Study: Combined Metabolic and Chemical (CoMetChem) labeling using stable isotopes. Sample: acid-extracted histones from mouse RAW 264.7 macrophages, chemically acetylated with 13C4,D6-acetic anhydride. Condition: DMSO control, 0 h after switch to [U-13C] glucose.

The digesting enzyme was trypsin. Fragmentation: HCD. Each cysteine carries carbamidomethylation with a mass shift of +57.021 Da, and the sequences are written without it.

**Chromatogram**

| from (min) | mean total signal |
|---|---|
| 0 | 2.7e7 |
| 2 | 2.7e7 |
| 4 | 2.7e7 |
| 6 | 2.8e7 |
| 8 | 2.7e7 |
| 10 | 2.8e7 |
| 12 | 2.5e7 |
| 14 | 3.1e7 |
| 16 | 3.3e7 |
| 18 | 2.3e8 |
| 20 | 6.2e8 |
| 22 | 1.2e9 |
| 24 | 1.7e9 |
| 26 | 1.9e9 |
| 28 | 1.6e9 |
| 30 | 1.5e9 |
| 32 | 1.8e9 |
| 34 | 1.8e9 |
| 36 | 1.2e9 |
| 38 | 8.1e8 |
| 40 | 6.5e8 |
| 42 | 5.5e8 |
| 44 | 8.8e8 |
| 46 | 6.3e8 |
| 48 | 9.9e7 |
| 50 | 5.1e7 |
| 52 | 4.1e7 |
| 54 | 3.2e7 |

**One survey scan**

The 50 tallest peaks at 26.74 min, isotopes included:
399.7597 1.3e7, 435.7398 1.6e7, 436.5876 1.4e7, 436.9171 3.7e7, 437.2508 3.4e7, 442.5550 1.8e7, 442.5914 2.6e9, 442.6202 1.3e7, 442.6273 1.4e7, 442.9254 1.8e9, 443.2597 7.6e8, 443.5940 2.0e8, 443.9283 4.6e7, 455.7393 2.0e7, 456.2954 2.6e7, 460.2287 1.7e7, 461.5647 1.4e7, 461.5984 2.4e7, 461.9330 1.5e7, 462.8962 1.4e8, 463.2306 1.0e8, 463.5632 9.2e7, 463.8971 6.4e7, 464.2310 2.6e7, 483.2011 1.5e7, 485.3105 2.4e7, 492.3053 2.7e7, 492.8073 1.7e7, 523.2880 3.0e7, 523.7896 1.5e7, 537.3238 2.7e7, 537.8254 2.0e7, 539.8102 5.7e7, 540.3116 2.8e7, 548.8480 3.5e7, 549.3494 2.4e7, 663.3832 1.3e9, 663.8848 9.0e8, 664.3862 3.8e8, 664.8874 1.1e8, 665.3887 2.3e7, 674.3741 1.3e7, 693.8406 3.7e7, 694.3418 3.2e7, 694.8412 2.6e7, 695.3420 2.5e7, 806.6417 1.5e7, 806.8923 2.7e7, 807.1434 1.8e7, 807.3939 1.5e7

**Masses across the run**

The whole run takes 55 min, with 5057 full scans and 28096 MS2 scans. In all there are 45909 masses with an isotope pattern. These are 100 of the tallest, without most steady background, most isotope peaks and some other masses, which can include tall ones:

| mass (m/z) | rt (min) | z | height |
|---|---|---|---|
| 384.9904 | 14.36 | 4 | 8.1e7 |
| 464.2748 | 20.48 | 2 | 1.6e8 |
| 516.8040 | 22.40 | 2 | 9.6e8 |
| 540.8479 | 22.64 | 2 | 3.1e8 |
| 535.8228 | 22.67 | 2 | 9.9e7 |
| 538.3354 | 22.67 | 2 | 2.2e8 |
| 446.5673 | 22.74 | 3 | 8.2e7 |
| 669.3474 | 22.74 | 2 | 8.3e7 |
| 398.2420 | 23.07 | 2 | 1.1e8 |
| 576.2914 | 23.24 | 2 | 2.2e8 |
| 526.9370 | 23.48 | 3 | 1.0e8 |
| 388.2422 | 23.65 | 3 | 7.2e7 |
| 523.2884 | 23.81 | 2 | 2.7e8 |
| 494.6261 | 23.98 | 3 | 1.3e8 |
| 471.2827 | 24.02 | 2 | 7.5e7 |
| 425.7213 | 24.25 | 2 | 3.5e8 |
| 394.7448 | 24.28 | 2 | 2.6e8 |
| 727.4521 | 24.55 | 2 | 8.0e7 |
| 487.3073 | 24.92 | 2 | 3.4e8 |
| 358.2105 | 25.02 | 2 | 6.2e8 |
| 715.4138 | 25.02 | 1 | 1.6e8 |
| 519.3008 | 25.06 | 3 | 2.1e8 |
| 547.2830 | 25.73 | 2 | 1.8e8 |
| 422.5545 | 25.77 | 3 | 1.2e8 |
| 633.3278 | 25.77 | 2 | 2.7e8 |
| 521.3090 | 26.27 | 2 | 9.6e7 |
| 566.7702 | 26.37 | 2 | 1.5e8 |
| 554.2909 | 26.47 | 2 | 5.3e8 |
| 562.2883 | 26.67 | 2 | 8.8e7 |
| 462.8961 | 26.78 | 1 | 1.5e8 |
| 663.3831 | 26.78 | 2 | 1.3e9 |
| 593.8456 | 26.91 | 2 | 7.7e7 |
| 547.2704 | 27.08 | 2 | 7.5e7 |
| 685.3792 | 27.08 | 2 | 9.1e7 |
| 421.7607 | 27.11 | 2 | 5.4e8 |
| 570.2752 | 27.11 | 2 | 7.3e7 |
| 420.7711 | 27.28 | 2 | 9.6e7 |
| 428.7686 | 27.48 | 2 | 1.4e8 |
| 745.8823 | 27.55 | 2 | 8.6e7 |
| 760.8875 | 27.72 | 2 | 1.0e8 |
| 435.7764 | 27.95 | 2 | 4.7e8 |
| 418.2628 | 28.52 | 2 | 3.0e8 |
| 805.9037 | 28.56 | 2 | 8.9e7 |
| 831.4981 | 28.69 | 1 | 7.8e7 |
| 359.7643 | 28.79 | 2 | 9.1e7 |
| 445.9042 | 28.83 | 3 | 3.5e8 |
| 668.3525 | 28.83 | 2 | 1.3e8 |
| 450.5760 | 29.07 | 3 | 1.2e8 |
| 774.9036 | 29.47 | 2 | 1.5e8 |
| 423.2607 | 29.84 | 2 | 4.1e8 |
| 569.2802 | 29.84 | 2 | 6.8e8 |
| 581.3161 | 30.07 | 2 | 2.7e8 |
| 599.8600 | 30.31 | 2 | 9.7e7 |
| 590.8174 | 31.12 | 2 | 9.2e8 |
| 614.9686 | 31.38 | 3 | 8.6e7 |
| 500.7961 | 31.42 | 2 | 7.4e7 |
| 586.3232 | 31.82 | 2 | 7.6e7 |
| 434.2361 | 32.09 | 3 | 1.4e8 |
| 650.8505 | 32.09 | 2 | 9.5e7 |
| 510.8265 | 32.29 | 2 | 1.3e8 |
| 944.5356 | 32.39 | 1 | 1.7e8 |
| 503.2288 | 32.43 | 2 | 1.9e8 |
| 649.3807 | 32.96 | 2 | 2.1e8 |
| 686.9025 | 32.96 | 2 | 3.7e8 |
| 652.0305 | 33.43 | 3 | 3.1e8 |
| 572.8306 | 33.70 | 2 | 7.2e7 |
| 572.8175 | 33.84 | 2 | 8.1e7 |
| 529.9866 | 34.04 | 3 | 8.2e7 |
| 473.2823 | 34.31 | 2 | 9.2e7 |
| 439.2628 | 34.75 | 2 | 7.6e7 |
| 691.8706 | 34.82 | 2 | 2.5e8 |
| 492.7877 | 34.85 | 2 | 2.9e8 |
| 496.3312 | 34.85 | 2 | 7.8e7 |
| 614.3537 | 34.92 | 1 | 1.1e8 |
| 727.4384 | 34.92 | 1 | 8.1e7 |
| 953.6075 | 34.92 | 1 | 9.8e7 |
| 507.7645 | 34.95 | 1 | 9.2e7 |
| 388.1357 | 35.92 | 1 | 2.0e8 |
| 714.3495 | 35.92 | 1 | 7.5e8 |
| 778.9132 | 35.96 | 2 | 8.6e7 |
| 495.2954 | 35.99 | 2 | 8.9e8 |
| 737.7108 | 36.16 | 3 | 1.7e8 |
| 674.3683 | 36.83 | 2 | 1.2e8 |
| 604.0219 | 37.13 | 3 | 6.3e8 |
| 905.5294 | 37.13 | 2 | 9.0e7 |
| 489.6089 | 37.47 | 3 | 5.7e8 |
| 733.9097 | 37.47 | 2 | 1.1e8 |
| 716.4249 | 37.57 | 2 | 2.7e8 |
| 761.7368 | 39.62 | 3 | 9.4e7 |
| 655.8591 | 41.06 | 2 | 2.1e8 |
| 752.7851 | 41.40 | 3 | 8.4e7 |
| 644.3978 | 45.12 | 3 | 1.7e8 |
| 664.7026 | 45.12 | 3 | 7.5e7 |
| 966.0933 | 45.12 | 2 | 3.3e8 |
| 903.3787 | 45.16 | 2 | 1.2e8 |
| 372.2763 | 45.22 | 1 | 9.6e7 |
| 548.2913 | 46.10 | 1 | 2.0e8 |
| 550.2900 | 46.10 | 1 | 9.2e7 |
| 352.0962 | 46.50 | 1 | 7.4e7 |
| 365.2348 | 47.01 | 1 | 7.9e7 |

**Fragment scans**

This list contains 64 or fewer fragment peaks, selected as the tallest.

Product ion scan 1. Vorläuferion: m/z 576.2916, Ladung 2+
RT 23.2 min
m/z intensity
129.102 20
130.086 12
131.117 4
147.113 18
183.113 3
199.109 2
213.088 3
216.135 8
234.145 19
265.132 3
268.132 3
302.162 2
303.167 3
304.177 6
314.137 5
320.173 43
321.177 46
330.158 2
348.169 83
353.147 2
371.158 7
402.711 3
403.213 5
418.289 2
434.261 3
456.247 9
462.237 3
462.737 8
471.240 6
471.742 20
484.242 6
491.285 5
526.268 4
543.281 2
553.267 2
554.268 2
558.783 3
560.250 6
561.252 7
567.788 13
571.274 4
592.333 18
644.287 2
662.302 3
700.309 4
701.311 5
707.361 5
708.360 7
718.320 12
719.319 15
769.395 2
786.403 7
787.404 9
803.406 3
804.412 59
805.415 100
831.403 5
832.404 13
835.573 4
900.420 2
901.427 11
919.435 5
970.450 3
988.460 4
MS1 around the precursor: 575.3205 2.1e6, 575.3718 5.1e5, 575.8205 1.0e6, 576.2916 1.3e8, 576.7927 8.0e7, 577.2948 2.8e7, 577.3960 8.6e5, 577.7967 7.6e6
Best match: (-17.03)-QVHPDTGISSK
Confidence in the match: near certain
Also possible: none in contention
From: Histone H2B type 1-F/J/L (H2bc7, P10853) (or a close relative)
Interpreted peaks: b3 at 348.169; y8 at 804.412; y3 at 321.177; a3 at 320.173; y1-H2O at 129.102; y2 at 234.145; y6 at 592.333; y1 at 147.113; b7 at 718.320; y1-NH3 at 130.086; y2-H2O at 216.135; internal PDTG at 371.158; y8-H2O at 786.403; b5 at 560.250; internal PDTGI at 484.242; y9²⁺ at 471.240; y5 at 491.285; b8 at 831.403; y7 at 707.361; internal PDT at 314.137; b7-H2O at 700.309; internal PDTGIS at 571.274; y8²⁺ at 402.711; a2 at 183.113; a8 at 803.406; y3-H2O at 303.167; y9-H2O²⁺ at 462.237; internal PD at 213.088; y4 at 434.261; b9-H2O at 900.420; b3-H2O at 330.158

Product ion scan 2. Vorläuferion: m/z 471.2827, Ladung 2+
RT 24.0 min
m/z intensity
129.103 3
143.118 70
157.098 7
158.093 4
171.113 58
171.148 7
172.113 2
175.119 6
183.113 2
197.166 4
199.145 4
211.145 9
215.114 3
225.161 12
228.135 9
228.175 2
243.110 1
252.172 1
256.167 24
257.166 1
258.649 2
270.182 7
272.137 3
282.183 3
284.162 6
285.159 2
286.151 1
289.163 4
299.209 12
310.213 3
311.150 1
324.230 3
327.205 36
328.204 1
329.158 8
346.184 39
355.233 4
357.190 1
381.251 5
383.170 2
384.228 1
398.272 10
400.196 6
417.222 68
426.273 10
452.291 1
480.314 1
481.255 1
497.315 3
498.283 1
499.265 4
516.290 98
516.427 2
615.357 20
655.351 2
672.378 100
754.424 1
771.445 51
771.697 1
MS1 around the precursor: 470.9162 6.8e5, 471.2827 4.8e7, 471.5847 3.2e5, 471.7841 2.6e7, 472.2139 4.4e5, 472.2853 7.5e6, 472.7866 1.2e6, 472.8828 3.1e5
Best match: AVVGVVAGGGR
Confidence in the match: near certain
Also possible: none in contention
From: Large ribosomal subunit protein uL2 (Rpl8, P62918)
Interpreted peaks: y8 at 672.378; y6 at 516.290; a2 at 143.118; y5 at 417.222; b2 at 171.113; y9 at 771.445; y4 at 346.184; b4 at 327.205; internal VVG at 256.167; y7 at 615.357; a4 at 299.209; b5 at 426.273; internal VAG at 228.135; y4-NH3 at 329.158; b3 at 270.182; internal VV-CO at 171.148; internal VG at 157.098; y1 at 175.119; y5-NH3 at 400.196; internal VV at 199.145; y1-NH3 at 158.093; y3 at 289.163; internal VVGV at 355.233; y6-NH3 at 499.265; y3-NH3 at 272.137; internal VG-CO at 129.103; y2-NH3 at 215.114; y8-NH3 at 655.351; y6²⁺ at 258.649; b3-H2O at 252.172; internal AGGG at 243.110; y9-NH3 at 754.424

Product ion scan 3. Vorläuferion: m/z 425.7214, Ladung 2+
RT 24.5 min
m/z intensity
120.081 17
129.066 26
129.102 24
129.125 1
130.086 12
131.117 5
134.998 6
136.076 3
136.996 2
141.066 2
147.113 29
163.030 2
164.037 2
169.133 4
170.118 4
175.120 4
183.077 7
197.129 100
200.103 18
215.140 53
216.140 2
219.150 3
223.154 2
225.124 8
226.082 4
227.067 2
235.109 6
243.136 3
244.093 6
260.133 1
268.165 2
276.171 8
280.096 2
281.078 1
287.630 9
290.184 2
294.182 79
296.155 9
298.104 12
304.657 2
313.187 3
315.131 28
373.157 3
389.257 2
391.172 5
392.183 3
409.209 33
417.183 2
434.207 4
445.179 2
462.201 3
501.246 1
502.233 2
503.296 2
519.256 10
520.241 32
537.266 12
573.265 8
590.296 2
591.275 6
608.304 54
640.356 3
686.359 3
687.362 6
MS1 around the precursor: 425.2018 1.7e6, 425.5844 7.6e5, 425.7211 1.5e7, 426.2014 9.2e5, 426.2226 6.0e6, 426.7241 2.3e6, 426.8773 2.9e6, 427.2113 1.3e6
Best match: EIAQDFK
Confidence in the match: near certain
Also possible: none in contention
From: Histone H3.3 (H3-3a, P84244) (or a close relative)
Interpreted peaks: y2 at 294.182; y5 at 608.304; a2 at 215.140; y3 at 409.209; y4-NH3 at 520.241; y1 at 147.113; internal AQD at 315.131; y1-H2O at 129.102; internal AQ at 200.103; imm. F at 120.081; y1-NH3 at 130.086; y4 at 537.266; y4-H2O at 519.256; y2-H2O at 276.171; b2-H2O at 225.124; y5-NH3 at 591.275; internal QD at 244.093; internal IAQ at 313.187; b2 at 243.136; internal AQDF at 462.201; y3-NH3 at 392.183; y5-H2O at 590.296; y5²⁺ at 304.657; y4-H2O²⁺ at 260.133

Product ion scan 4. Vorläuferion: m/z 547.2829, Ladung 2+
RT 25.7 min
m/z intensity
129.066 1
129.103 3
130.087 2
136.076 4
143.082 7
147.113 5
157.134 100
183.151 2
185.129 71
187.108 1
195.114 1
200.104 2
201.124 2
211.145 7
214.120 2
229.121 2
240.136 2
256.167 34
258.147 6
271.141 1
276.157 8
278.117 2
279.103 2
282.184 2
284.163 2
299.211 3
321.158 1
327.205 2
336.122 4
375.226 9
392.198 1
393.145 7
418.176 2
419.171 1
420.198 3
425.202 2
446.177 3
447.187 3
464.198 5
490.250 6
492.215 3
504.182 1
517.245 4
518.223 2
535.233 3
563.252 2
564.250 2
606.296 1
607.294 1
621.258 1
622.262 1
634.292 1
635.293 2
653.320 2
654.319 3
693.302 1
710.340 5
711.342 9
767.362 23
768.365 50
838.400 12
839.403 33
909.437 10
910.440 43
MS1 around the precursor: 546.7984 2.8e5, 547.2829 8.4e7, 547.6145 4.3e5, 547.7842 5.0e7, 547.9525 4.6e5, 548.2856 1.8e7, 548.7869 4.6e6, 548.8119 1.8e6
Best match: ALAAGGYDVEK
Confidence in the match: near certain
Also possible: none in contention
From: Histone H1.5 (H1-5, P43276)
Interpreted peaks: a2 at 157.134; b2 at 185.129; b3 at 256.167; y7 at 767.362; y8 at 838.400; y9 at 909.437; y3 at 375.226; y2 at 276.157; internal AA at 143.082; internal GGYD at 393.145; y2-H2O at 258.147; y4 at 490.250; y6 at 710.340; y1 at 147.113; imm. Y at 136.076; internal GYD at 336.122; y1-H2O at 129.103; a4 at 299.211; y5 at 653.320; y1-NH3 at 130.087; internal VE at 229.121; internal AAG at 200.104; internal VE-CO at 201.124; internal GGY at 278.117; b4 at 327.205; internal AG at 129.066

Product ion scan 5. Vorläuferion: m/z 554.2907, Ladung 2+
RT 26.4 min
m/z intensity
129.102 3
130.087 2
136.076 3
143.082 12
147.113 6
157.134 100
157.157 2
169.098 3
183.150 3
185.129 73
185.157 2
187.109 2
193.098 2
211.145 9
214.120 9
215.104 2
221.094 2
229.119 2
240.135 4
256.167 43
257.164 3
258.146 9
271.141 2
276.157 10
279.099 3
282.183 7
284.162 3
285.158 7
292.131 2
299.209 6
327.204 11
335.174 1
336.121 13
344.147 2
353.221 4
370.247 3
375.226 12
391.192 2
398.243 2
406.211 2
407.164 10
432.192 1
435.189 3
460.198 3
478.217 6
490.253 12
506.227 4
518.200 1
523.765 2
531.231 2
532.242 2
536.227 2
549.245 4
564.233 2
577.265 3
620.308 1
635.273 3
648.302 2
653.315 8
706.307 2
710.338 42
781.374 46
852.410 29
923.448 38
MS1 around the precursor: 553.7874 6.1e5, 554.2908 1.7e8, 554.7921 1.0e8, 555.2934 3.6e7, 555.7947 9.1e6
Best match: ALAAAGYDVEK
Confidence in the match: near certain
Also possible: none in contention
From: Histone H1.3 (H1-3, P43277) (or a close relative)
Interpreted peaks: a2 at 157.134; b2 at 185.129; y7 at 781.374; b3 at 256.167; y6 at 710.338; y9 at 923.448; y8 at 852.410; internal GYD at 336.121; y3 at 375.226; y4 at 490.253; internal AA at 143.082; b4 at 327.204; y2 at 276.157; internal AAA at 214.120; y2-H2O at 258.146; y5 at 653.315; a4 at 299.209; y1 at 147.113; internal GYDV at 435.189; imm. Y at 136.076; y1-H2O at 129.102; a5 at 370.247; internal YD at 279.099; y1-NH3 at 130.087; internal DV-CO at 187.109; y7²⁺ at 391.192; internal GY-CO at 193.098; internal DVE at 344.147; internal GY at 221.094; internal AAAG at 271.141; internal DV at 215.104; internal VE at 229.119; b5 at 398.243; internal AGY at 292.131

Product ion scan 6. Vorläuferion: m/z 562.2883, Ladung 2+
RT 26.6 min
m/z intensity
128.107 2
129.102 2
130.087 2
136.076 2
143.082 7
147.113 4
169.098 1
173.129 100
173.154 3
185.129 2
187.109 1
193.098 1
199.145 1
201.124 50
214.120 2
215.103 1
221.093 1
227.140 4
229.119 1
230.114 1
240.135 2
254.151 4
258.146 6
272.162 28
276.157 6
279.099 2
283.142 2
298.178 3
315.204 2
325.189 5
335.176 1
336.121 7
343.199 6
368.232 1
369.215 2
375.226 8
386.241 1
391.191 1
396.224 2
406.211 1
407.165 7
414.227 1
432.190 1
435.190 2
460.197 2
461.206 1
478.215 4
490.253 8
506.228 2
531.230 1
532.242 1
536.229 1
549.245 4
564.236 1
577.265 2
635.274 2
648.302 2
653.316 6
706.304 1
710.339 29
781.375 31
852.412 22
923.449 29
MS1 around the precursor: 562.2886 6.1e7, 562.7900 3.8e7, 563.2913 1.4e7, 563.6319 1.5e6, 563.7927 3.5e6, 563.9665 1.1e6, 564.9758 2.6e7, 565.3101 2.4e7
Best match: SLAAAGYDVEK
Confidence in the match: near certain
Also possible: none in contention
From: Histone H1.1 (H1-1, P43275)
Interpreted peaks: a2 at 173.129; b2 at 201.124; y7 at 781.375; y9 at 923.449; y6 at 710.339; b3 at 272.162; y8 at 852.412; y3 at 375.226; y4 at 490.253; internal GYD at 336.121; internal AA at 143.082; y2 at 276.157; y5 at 653.316; y2-H2O at 258.146; b4 at 343.199; b4-H2O at 325.189; b3-H2O at 254.151; y1 at 147.113; internal GYDV at 435.190; imm. Y at 136.076; a4 at 315.204; y1-H2O at 129.102; internal AAA at 214.120; b5-H2O at 396.224; internal YD at 279.099; internal LA at 185.129; y1-NH3 at 130.087; internal GY-CO at 193.098; y7²⁺ at 391.191; internal DV-CO at 187.109; internal DV at 215.103; internal GY at 221.093; internal VE at 229.119

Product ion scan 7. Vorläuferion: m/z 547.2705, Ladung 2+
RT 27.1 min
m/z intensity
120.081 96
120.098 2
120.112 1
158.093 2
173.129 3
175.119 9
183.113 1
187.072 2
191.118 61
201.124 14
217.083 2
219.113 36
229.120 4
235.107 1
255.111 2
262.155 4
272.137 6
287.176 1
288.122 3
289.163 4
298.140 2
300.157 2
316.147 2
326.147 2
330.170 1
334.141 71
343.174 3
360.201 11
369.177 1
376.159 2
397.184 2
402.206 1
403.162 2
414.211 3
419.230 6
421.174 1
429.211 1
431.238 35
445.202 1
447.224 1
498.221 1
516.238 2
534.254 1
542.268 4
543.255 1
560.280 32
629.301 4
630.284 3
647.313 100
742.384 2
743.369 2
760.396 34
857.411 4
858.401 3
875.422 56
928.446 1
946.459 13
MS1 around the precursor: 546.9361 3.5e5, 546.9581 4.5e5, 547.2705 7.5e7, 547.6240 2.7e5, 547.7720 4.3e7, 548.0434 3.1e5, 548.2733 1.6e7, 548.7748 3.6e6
Best match: FADLSEAANR
Confidence in the match: near certain
Also possible: none in contention
From: Vimentin (Vim, P20152)
Interpreted peaks: y6 at 647.313; imm. F at 120.081; b3 at 334.141; a2 at 191.118; y8 at 875.422; b2 at 219.113; y4 at 431.238; y7 at 760.396; y5 at 560.280; internal LS at 201.124; y9 at 946.459; y3 at 360.201; y1 at 175.119; a4 at 419.230; y2-NH3 at 272.137; y6-H2O at 629.301; y2 at 289.163; y8-H2O at 857.411; internal DL at 229.120; y5-H2O at 542.268; internal SEA at 288.122; y8-NH3 at 858.401; y6-NH3 at 630.284; y4-NH3 at 414.211; y3-NH3 at 343.174; internal LS-CO at 173.129; internal SE at 217.083; y7-H2O at 742.384; internal AD at 187.072; y1-NH3 at 158.093; internal ADL at 300.157; y7-NH3 at 743.369; y5-NH3 at 543.255; b4 at 447.224; y9-H2O at 928.446; internal LS-H2O at 183.113; b4-H2O at 429.211; b5 at 534.254

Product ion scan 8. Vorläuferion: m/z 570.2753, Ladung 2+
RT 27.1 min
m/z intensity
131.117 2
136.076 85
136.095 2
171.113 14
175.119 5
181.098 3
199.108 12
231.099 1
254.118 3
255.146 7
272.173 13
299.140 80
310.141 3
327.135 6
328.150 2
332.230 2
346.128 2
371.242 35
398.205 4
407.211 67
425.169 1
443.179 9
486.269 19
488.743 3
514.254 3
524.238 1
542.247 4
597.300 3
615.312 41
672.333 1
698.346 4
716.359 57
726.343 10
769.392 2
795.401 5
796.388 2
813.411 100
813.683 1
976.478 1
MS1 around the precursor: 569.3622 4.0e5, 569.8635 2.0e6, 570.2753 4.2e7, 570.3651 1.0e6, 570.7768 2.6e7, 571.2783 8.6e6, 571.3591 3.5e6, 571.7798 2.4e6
Best match: YYPTEDVPR
Confidence in the match: near certain
Also possible: none in contention
From: Large ribosomal subunit protein eL6 (Rpl6, P47911)
Interpreted peaks: y7 at 813.411; imm. Y at 136.076; a2 at 299.140; y7²⁺ at 407.211; y6 at 716.359; y5 at 615.312; y3 at 371.242; y4 at 486.269; internal PT-CO at 171.113; y2 at 272.173; internal PT at 199.108; internal PTED at 443.179; y2-NH3 at 255.146; b2 at 327.135; y1 at 175.119; y7-H2O at 795.401; y7-H2O²⁺ at 398.205; y6-H2O at 698.346; internal PTEDV at 542.247; internal PT-H2O at 181.098; internal PTE-H2O at 310.141; y5-H2O at 597.300; y8²⁺ at 488.743; internal PTE at 328.150; y7-NH3 at 796.388; internal TED at 346.128; y8 at 976.478; internal TE at 231.099

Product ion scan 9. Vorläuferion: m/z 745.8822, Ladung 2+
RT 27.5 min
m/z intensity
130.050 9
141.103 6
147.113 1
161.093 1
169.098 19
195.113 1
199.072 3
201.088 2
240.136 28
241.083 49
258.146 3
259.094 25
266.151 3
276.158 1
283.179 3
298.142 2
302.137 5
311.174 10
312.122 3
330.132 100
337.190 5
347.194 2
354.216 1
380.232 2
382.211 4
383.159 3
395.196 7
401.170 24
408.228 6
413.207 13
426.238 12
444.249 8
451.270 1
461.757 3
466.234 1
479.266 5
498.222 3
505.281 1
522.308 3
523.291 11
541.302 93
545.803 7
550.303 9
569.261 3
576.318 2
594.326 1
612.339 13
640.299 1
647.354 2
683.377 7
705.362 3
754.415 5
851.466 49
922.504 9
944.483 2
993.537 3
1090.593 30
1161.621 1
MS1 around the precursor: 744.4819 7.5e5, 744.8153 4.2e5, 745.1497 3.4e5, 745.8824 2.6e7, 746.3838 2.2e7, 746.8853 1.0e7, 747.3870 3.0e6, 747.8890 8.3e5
Best match: (+42.01)-SEAAPAAPAAAPPAEK
Confidence in the match: near certain
Also possible: none in contention
From: Histone H1.2 (H1-2, P15864)
Interpreted peaks: b3 at 330.132; y5 at 541.302; b2-H2O at 241.083; y9 at 851.466; y12 at 1090.593; internal AAP at 240.136; b2 at 259.094; b4 at 401.170; internal AP at 169.098; y6 at 612.339; y9²⁺ at 426.238; y5-H2O at 523.291; internal AAPA at 311.174; b1 at 130.050; y10 at 922.504; y4 at 444.249; y7 at 683.377; internal PPAE at 395.196; y12²⁺ at 545.803; internal PAAPA at 408.228; internal AP-CO at 141.103; internal PAAPAA at 479.266; a3 at 302.137; y8 at 754.415; internal PAAP at 337.190; b3-H2O at 312.122; internal APP at 266.151; y11 at 993.537; b4-H2O at 383.159; y10²⁺ at 461.757; b5 at 498.222; b6 at 569.261; y2-H2O at 258.146; internal PAE at 298.142; internal EA at 201.088; y3 at 347.194; y6-H2O at 594.326; y1 at 147.113; y2 at 276.158; b7 at 640.299; internal PP at 195.113; internal PAAAPP at 505.281

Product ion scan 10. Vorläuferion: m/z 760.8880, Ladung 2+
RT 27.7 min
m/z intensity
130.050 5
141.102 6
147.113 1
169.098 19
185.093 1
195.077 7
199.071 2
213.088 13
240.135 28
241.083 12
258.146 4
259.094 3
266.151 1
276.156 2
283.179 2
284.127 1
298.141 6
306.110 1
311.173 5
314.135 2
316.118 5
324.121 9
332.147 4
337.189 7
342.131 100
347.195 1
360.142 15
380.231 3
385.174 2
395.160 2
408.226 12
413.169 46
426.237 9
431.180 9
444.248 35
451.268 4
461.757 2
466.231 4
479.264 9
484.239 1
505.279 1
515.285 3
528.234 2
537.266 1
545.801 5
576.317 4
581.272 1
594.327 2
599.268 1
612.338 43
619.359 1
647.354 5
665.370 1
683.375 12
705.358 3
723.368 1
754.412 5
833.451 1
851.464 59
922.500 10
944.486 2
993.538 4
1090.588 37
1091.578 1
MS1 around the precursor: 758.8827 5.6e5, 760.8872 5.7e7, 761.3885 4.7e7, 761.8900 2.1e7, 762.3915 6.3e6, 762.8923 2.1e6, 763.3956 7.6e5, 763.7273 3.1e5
Best match: (+42.01)-SETAPAAPAAPAPAEK
Confidence in the match: near certain
Also possible: none in contention
From: Histone H1.4 (H1-4, P43274)
Interpreted peaks: b3-H2O at 342.131; y9 at 851.464; b4-H2O at 413.169; y6 at 612.338; y12 at 1090.588; y4 at 444.248; internal APA at 240.135; internal AP at 169.098; b3 at 360.142; y7 at 683.375; b2-H2O at 241.083; internal PAAPA at 408.226; y10 at 922.500; y9²⁺ at 426.237; b4 at 431.180; internal PAAPAA at 479.264; internal PAAP at 337.189; internal AP-CO at 141.102; internal PAE at 298.141; y12²⁺ at 545.801; internal APAA at 311.173; y8 at 754.412; b1 at 130.050; y2-H2O at 258.146; internal PAPAE at 466.231; y11 at 993.538; a3 at 332.147; b2 at 259.094; y5 at 515.285; y2 at 276.156; y10²⁺ at 461.757; y6-H2O at 594.327; b5 at 528.234; internal PAP at 266.151; y9-H2O at 833.451; internal PAAPAP at 505.279; y3 at 347.195; y7-H2O at 665.370; b6 at 599.268; y1 at 147.113

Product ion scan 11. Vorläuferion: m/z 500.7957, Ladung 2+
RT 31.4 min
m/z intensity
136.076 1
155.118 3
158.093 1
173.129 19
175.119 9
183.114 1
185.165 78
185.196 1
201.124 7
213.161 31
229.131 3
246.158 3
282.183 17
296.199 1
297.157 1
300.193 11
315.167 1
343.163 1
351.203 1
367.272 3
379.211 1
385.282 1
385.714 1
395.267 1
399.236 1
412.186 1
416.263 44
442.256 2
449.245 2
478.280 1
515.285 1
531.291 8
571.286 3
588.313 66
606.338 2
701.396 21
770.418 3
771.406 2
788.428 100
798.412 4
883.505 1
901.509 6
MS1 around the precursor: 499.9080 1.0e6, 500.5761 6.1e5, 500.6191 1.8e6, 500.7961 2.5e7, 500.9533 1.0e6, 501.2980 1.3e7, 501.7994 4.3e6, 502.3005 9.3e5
Best match: VLSIGDGIAR
Confidence in the match: near certain
Also possible: none in contention
From: ATP synthase F(1) complex subunit alpha, mitochondrial (Atp5f1a, Q03265)
Interpreted peaks: y8 at 788.428; a2 at 185.165; y6 at 588.313; y4 at 416.263; b2 at 213.161; y7 at 701.396; internal LS-CO at 173.129; b3-H2O at 282.183; b3 at 300.193; y1 at 175.119; y5 at 531.291; internal LS at 201.124; y9 at 901.509; y8-H2O at 770.418; y2-NH3 at 229.131; y2 at 246.158; y6-NH3 at 571.286; y8-NH3 at 771.406; y9-H2O²⁺ at 442.256; y4-NH3 at 399.236; y1-NH3 at 158.093; b4-H2O at 395.267; y8-H2O²⁺ at 385.714; y9-H2O at 883.505; internal LS-H2O at 183.114; internal IGDG at 343.163; y7²⁺ at 351.203

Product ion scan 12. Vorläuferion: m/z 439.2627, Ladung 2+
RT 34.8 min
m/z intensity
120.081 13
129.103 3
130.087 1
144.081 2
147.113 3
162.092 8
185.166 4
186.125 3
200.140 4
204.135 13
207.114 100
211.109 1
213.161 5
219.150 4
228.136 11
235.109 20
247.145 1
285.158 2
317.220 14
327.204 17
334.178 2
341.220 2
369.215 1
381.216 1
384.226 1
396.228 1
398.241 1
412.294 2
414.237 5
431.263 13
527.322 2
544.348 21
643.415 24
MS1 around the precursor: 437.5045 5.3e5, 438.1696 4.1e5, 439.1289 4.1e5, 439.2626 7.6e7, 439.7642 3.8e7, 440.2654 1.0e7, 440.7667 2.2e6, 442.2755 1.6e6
Best match: SFVLNLGK
Confidence in the match: near certain
Also possible: none in contention
From: Galectin-1 (Lgals1, P16045)
Interpreted peaks: a2 at 207.114; y6 at 643.415; y5 at 544.348; b2 at 235.109; internal VLN at 327.204; y3 at 317.220; y4 at 431.263; y2 at 204.135; imm. F at 120.081; internal LN at 228.136; internal VL at 213.161; y4-NH3 at 414.237; internal LN-CO at 200.140; internal VL-CO at 185.166; internal FV-CO at 219.150; y1-H2O at 129.103; y1 at 147.113; y2-H2O at 186.125; internal NLG at 285.158; internal LNL at 341.220; b3 at 334.178; y5-NH3 at 527.322; y1-NH3 at 130.087; internal FV at 247.145; internal LNLG at 398.241

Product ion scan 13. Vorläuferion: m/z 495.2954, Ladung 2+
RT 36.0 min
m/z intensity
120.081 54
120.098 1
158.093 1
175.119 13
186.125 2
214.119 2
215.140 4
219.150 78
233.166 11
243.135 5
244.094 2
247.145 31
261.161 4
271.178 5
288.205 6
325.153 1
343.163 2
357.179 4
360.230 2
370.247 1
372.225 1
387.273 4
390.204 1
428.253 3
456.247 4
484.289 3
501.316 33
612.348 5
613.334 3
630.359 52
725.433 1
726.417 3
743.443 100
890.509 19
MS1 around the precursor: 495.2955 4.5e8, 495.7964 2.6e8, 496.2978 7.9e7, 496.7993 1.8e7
Best match: VFLENVIR
Confidence in the match: near certain
Also possible: none in contention
From: Histone H4 (H4c1, P62806)
Interpreted peaks: y6 at 743.443; a2 at 219.150; imm. F at 120.081; y5 at 630.359; y4 at 501.316; b2 at 247.145; y7 at 890.509; y1 at 175.119; internal FL-CO at 233.166; y2 at 288.205; y5-H2O at 612.348; internal LE at 243.135; y2-NH3 at 271.178; internal LEN at 357.179; internal LE-CO at 215.140; y3 at 387.273; internal LENV at 456.247; internal FL at 261.161; y4-NH3 at 484.289; y6-NH3 at 726.417; y5-NH3 at 613.334; internal ENV at 343.163; b3 at 360.230; internal NV at 214.119; internal EN at 244.094; internal NV-CO at 186.125; internal ENV-H2O at 325.153; y6²⁺ at 372.225; y1-NH3 at 158.093; y3-NH3 at 370.247; y6-H2O at 725.433; internal FLE at 390.204

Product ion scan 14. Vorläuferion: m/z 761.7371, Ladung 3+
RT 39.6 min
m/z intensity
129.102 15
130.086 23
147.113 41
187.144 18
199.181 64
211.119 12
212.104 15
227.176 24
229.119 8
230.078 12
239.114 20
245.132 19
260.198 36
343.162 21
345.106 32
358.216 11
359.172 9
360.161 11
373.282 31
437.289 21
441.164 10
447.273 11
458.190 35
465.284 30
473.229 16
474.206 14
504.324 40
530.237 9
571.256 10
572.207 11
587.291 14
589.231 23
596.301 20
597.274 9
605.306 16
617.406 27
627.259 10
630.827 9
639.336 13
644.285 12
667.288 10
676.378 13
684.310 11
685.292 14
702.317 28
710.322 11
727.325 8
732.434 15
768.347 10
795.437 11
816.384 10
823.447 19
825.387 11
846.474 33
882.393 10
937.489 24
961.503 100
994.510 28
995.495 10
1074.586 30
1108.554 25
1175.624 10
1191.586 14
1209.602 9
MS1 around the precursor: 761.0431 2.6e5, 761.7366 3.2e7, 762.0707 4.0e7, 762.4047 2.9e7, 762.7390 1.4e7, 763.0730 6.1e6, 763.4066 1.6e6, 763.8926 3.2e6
Best match: IITHPNFNGNTLDNDIMLIK
Confidence in the match: near certain
Also possible: none in contention
From: Trypsin (P00761, Sus scrofa), a common contaminant
Interpreted peaks: y8 at 961.503; a2 at 199.181; y1 at 147.113; y4 at 504.324; y2 at 260.198; internal LDND at 458.190; y7 at 846.474; internal DND at 345.106; y3 at 373.282; b4 at 465.284; y9 at 1074.586; b9 at 994.510; y5 at 617.406; b10 at 1108.554; b8 at 937.489; b2 at 227.176; y1-NH3 at 130.086; internal LDN at 343.162; a4 at 437.289; b11-H2O²⁺ at 596.301; internal TH at 239.114; b7 at 823.447; internal IM at 245.132; y3²⁺ at 187.144; b11²⁺ at 605.306; internal PN at 212.104; y6 at 732.434; y1-H2O at 129.102; b11-H2O at 1191.586; b6 at 676.378; internal DN at 230.078; internal TH-CO at 211.119; internal DIM at 360.161; b15-NH3²⁺ at 825.387; internal IML at 358.216; b4-H2O at 447.273; y10 at 1175.624; internal PNF at 359.172; internal PNFNG at 530.237; b11 at 1209.602; internal LD at 229.119

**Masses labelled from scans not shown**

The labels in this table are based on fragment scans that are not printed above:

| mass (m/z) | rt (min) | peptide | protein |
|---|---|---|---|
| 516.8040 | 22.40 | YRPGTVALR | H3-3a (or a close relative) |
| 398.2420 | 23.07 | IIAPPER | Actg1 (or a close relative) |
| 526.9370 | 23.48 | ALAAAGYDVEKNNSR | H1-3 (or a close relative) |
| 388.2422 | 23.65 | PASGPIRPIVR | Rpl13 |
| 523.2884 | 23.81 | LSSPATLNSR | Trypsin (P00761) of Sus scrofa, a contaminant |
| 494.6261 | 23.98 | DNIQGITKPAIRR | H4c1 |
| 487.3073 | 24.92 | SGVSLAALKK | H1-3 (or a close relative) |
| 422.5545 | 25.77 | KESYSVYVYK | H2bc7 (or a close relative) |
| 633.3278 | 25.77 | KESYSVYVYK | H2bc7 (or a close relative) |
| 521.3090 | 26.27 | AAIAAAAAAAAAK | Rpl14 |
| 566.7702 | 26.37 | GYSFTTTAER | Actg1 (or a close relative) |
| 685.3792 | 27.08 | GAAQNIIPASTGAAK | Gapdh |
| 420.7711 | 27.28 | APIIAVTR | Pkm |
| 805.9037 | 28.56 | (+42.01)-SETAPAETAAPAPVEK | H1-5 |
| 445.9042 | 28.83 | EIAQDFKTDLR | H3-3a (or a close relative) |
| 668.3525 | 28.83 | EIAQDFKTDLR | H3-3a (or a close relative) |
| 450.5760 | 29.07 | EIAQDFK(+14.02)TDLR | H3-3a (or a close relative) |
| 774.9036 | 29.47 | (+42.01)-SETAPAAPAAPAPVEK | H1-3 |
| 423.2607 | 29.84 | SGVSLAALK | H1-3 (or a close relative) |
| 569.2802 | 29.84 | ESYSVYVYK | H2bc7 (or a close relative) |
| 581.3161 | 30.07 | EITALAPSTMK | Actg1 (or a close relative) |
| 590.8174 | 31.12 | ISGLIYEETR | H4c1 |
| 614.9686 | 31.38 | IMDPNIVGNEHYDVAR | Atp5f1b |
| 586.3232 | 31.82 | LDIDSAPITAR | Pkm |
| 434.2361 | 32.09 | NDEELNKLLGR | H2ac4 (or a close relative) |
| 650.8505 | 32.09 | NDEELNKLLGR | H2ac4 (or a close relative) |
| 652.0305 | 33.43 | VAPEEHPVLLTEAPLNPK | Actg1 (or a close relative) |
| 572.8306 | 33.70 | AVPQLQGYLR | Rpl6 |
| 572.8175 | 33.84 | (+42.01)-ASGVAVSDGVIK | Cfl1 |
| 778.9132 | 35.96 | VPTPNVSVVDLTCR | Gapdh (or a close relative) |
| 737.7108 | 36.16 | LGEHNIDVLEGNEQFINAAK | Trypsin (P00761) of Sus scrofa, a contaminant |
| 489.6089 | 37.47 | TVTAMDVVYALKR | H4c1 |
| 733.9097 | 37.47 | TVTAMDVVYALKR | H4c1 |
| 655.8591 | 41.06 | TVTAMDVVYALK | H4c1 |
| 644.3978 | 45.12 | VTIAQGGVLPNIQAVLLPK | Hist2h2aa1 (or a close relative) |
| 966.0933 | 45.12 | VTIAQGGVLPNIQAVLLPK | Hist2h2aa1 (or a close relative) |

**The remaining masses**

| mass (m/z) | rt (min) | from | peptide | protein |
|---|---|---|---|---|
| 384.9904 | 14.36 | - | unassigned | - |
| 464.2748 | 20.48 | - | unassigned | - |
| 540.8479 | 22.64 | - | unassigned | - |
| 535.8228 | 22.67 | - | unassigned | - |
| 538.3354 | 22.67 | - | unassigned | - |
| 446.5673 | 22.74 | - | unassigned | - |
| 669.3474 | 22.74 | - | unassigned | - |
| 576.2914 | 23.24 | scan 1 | (-17.03)-QVHPDTGISSK | H2bc7 (or a close relative) |
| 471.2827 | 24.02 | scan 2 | AVVGVVAGGGR | Rpl8 |
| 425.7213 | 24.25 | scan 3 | EIAQDFK | H3-3a (or a close relative) |
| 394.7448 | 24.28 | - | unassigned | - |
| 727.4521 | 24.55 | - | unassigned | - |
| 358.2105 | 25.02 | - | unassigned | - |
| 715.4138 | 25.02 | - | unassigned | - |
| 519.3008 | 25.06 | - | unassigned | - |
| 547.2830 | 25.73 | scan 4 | ALAAGGYDVEK | H1-5 |
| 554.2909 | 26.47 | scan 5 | ALAAAGYDVEK | H1-3 (or a close relative) |
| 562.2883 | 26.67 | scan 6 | SLAAAGYDVEK | H1-1 |
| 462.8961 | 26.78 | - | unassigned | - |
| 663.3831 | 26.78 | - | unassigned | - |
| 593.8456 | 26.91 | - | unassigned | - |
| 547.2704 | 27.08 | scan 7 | FADLSEAANR | Vim |
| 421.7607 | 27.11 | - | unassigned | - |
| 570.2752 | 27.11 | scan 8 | YYPTEDVPR | Rpl6 |
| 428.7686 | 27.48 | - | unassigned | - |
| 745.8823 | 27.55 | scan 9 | (+42.01)-SEAAPAAPAAAPPAEK | H1-2 |
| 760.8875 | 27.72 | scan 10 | (+42.01)-SETAPAAPAAPAPAEK | H1-4 |
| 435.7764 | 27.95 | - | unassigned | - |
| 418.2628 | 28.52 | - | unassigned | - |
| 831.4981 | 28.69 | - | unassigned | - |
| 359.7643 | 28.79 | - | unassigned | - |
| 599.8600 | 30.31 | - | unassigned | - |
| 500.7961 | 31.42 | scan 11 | VLSIGDGIAR | Atp5f1a |
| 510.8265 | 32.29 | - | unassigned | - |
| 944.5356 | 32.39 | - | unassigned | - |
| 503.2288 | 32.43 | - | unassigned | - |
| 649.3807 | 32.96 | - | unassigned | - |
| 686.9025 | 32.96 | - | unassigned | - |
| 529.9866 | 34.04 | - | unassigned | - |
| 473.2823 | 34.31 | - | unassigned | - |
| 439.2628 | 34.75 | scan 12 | SFVLNLGK | Lgals1 |
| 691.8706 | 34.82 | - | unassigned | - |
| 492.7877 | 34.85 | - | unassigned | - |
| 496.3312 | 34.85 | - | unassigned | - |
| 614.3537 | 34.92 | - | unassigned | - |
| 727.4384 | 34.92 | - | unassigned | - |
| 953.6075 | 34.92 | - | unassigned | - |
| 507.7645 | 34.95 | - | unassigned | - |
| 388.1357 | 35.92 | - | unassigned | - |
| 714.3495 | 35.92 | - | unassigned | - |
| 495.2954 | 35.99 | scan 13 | VFLENVIR | H4c1 |
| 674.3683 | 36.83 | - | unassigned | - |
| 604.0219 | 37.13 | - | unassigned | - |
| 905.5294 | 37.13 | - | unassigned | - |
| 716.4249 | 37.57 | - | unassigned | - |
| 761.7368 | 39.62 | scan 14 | IITHPNFNGNTLDNDIMLIK | Trypsin (P00761) of Sus scrofa, a contaminant |
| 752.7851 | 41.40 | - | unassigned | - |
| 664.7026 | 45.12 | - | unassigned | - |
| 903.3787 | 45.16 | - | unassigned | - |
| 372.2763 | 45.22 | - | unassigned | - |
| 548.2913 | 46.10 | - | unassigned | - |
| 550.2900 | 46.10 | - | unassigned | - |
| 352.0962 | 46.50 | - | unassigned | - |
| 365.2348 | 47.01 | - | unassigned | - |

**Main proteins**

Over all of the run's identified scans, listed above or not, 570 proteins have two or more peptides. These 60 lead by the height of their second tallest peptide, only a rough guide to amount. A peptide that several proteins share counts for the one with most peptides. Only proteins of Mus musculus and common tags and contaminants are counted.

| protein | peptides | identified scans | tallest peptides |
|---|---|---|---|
| Histone H2A type 2-A (Hist2h2aa1, Q6GSS7) (or a close relative) | 14 | 56 | 4.0e9 1.3e9 3.3e8 |
| Histone H3.3 (H3-3a, P84244) (or a close relative) | 15 | 55 | 9.9e8 9.6e8 3.5e8 |
| Histone H4 (H4c1, P62806) | 24 | 92 | 2.6e9 9.2e8 8.9e8 |
| Histone H2B type 1-F/J/L (H2bc7, P10853) (or a close relative) | 17 | 92 | 4.6e9 6.8e8 2.7e8 |
| Histone H1.3 (H1-3, P43277) | 16 | 57 | 5.3e8 4.1e8 3.4e8 |
| Actin, cytoplasmic 2 (Actg1, P63260) (or a close relative) | 28 | 108 | 3.6e8 3.3e8 3.1e8 |
| Trypsin (P00761, Sus scrofa), a common contaminant | 5 | 30 | 2.7e8 1.7e8 9.4e7 |
| Elongation factor 1-alpha 1 (Eef1a1, P10126) | 22 | 65 | 2.3e8 1.5e8 8.4e7 |
| Histone H1.5 (H1-5, P43276) | 11 | 38 | 1.8e8 1.0e8 8.9e7 |
| Histone H1.4 (H1-4, P43274) | 5 | 20 | 1.5e8 1.0e8 9.5e6 |
| Glyceraldehyde-3-phosphate dehydrogenase (Gapdh, P16858) | 21 | 64 | 9.1e7 8.6e7 8.1e7 |
| Pyruvate kinase PKM (Pkm, P52480) | 33 | 101 | 9.6e7 7.6e7 7.2e7 |
| Large ribosomal subunit protein eL6 (Rpl6, P47911) | 16 | 46 | 7.3e7 7.2e7 4.9e7 |
| ATP synthase F(1) complex subunit alpha, mitochondrial (Atp5f1a, Q03265) | 26 | 78 | 7.4e7 7.0e7 5.0e7 |
| Histone H2A.Z (H2az1, P0C0S6) (or a close relative) | 3 | 11 | 9.4e7 6.8e7 7.8e6 |
| ATP synthase F(1) complex catalytic subunit beta, mitochondrial (Atp5f1b, P56480) | 20 | 72 | 8.6e7 6.3e7 4.4e7 |
| Vimentin (Vim, P20152) | 36 | 115 | 7.5e7 6.2e7 6.2e7 |
| Galectin-1 (Lgals1, P16045) | 8 | 28 | 7.6e7 6.2e7 5.9e7 |
| Heat shock cognate 71 kDa protein (Hspa8, P63017) | 32 | 103 | 7.2e7 6.0e7 5.1e7 |
| Large ribosomal subunit protein eL13 (Rpl13, P47963) | 13 | 37 | 7.2e7 5.6e7 4.8e7 |
| Histone H1.1 (H1-1, P43275) | 9 | 32 | 8.8e7 5.6e7 3.8e7 |
| Annexin A5 (Anxa5, P48036) | 20 | 48 | 6.7e7 5.5e7 3.5e7 |
| Histone H2A type 1-B (H2ac4, C0HKE1) (or a close relative) | 3 | 11 | 1.4e8 5.4e7 2.6e6 |
| Large ribosomal subunit protein eL8 (Rpl7a, P12970) | 19 | 56 | 5.9e7 5.0e7 3.8e7 |
| Large ribosomal subunit protein eL18 (Rpl18, P35980) | 7 | 20 | 5.7e7 5.0e7 4.7e7 |
| Small ribosomal subunit protein eS1 (Rps3a, P97351) | 17 | 46 | 4.9e7 4.8e7 4.5e7 |
| Large ribosomal subunit protein eL36 (Rpl36, P47964) | 7 | 17 | 5.2e7 4.8e7 2.7e7 |
| Nucleolin (Ncl, P09405) | 26 | 74 | 5.4e7 4.7e7 4.6e7 |
| Coronin-1A (Coro1a, O89053) | 20 | 62 | 5.0e7 4.7e7 4.2e7 |
| Small ribosomal subunit protein uS13 (Rps18, P62270) | 12 | 31 | 6.2e7 4.7e7 3.5e7 |
| Large ribosomal subunit protein eL24 (Rpl24, Q8BP67) | 7 | 19 | 4.8e7 4.5e7 3.0e7 |
| Large ribosomal subunit protein eL14 (Rpl14, Q9CR57) | 6 | 16 | 9.6e7 4.4e7 2.3e7 |
| Large ribosomal subunit protein uL2 (Rpl8, P62918) | 12 | 38 | 7.5e7 4.3e7 2.9e7 |
| Large ribosomal subunit protein uL3 (Rpl3, P27659) | 16 | 45 | 5.5e7 4.1e7 3.2e7 |
| Small ribosomal subunit protein eS4 (Rps4x, P62702) | 17 | 44 | 5.1e7 4.0e7 3.6e7 |
| Small ribosomal subunit protein uS9 (Rps16, P14131) | 11 | 28 | 3.9e7 3.9e7 3.0e7 |
| Endoplasmic reticulum chaperone BiP (Hspa5, P20029) | 33 | 96 | 4.4e7 3.8e7 3.7e7 |
| Small ribosomal subunit protein uS17 (Rps11, P62281) | 12 | 27 | 3.8e7 3.8e7 2.5e7 |
| 60 kDa heat shock protein, mitochondrial (Hspd1, P63038) | 30 | 81 | 4.4e7 3.7e7 3.0e7 |
| Large ribosomal subunit protein uL30 (Rpl7, P14148) | 18 | 51 | 5.2e7 3.7e7 2.2e7 |
| Fructose-bisphosphate aldolase A (Aldoa, P05064) | 22 | 67 | 4.1e7 3.6e7 3.6e7 |
| Small ribosomal subunit protein eS19 (Rps19, Q9CZX8) | 9 | 26 | 4.0e7 3.5e7 2.5e7 |
| Peroxiredoxin-1 (Prdx1, P35700) | 15 | 52 | 6.0e7 3.4e7 3.4e7 |
| Cofilin-1 (Cfl1, P18760) | 10 | 36 | 8.1e7 3.4e7 3.2e7 |
| Large ribosomal subunit protein uL1 (Rpl10a, P53026) | 9 | 26 | 3.5e7 3.4e7 2.2e7 |
| Large ribosomal subunit protein uL11 (Rpl12, P35979) | 8 | 28 | 5.7e7 3.3e7 3.2e7 |
| Small ribosomal subunit protein uS11 (Rps14, P62264) | 8 | 27 | 4.1e7 3.3e7 1.8e7 |
| Phosphoglycerate kinase 1 (Pgk1, P09411) | 17 | 40 | 4.0e7 3.2e7 1.8e7 |
| Small ribosomal subunit protein uS5 (Rps2, P25444) | 10 | 27 | 4.0e7 3.2e7 2.0e7 |
| Large ribosomal subunit protein eL27 (Rpl27, P61358) | 9 | 27 | 5.0e7 3.2e7 2.9e7 |
| Small ribosomal subunit protein uS4 (Rps9, Q6ZWN5) | 13 | 25 | 3.4e7 3.2e7 2.6e7 |
| Large ribosomal subunit protein uL13 (Rpl13a, P19253) | 7 | 15 | 4.7e7 3.2e7 1.5e7 |
| Small ribosomal subunit protein eS28 (Rps28, P62858) | 2 | 8 | 4.0e7 3.2e7 |
| Large ribosomal subunit protein uL4 (Rpl4, Q9D8E6) | 27 | 80 | 3.2e7 3.1e7 3.1e7 |
| Peptidyl-prolyl cis-trans isomerase A (Ppia, P17742) | 10 | 31 | 3.6e7 3.1e7 2.9e7 |
| Small ribosomal subunit protein uS15 (Rps13, P62301) | 11 | 29 | 4.0e7 3.1e7 1.9e7 |
| Small ribosomal subunit protein uS10 (Rps20, P60867) | 4 | 12 | 4.0e7 3.1e7 2.8e7 |
| Large ribosomal subunit protein eL20 (Rpl18a, P62717) | 8 | 20 | 3.4e7 3.0e7 1.3e7 |
| Large ribosomal subunit protein uL24 (Rpl26, P61255) | 8 | 19 | 6.8e7 3.0e7 1.3e7 |
| Large ribosomal subunit protein eL29 (Rpl29, P47915) | 3 | 9 | 3.3e7 3.0e7 2.7e6 |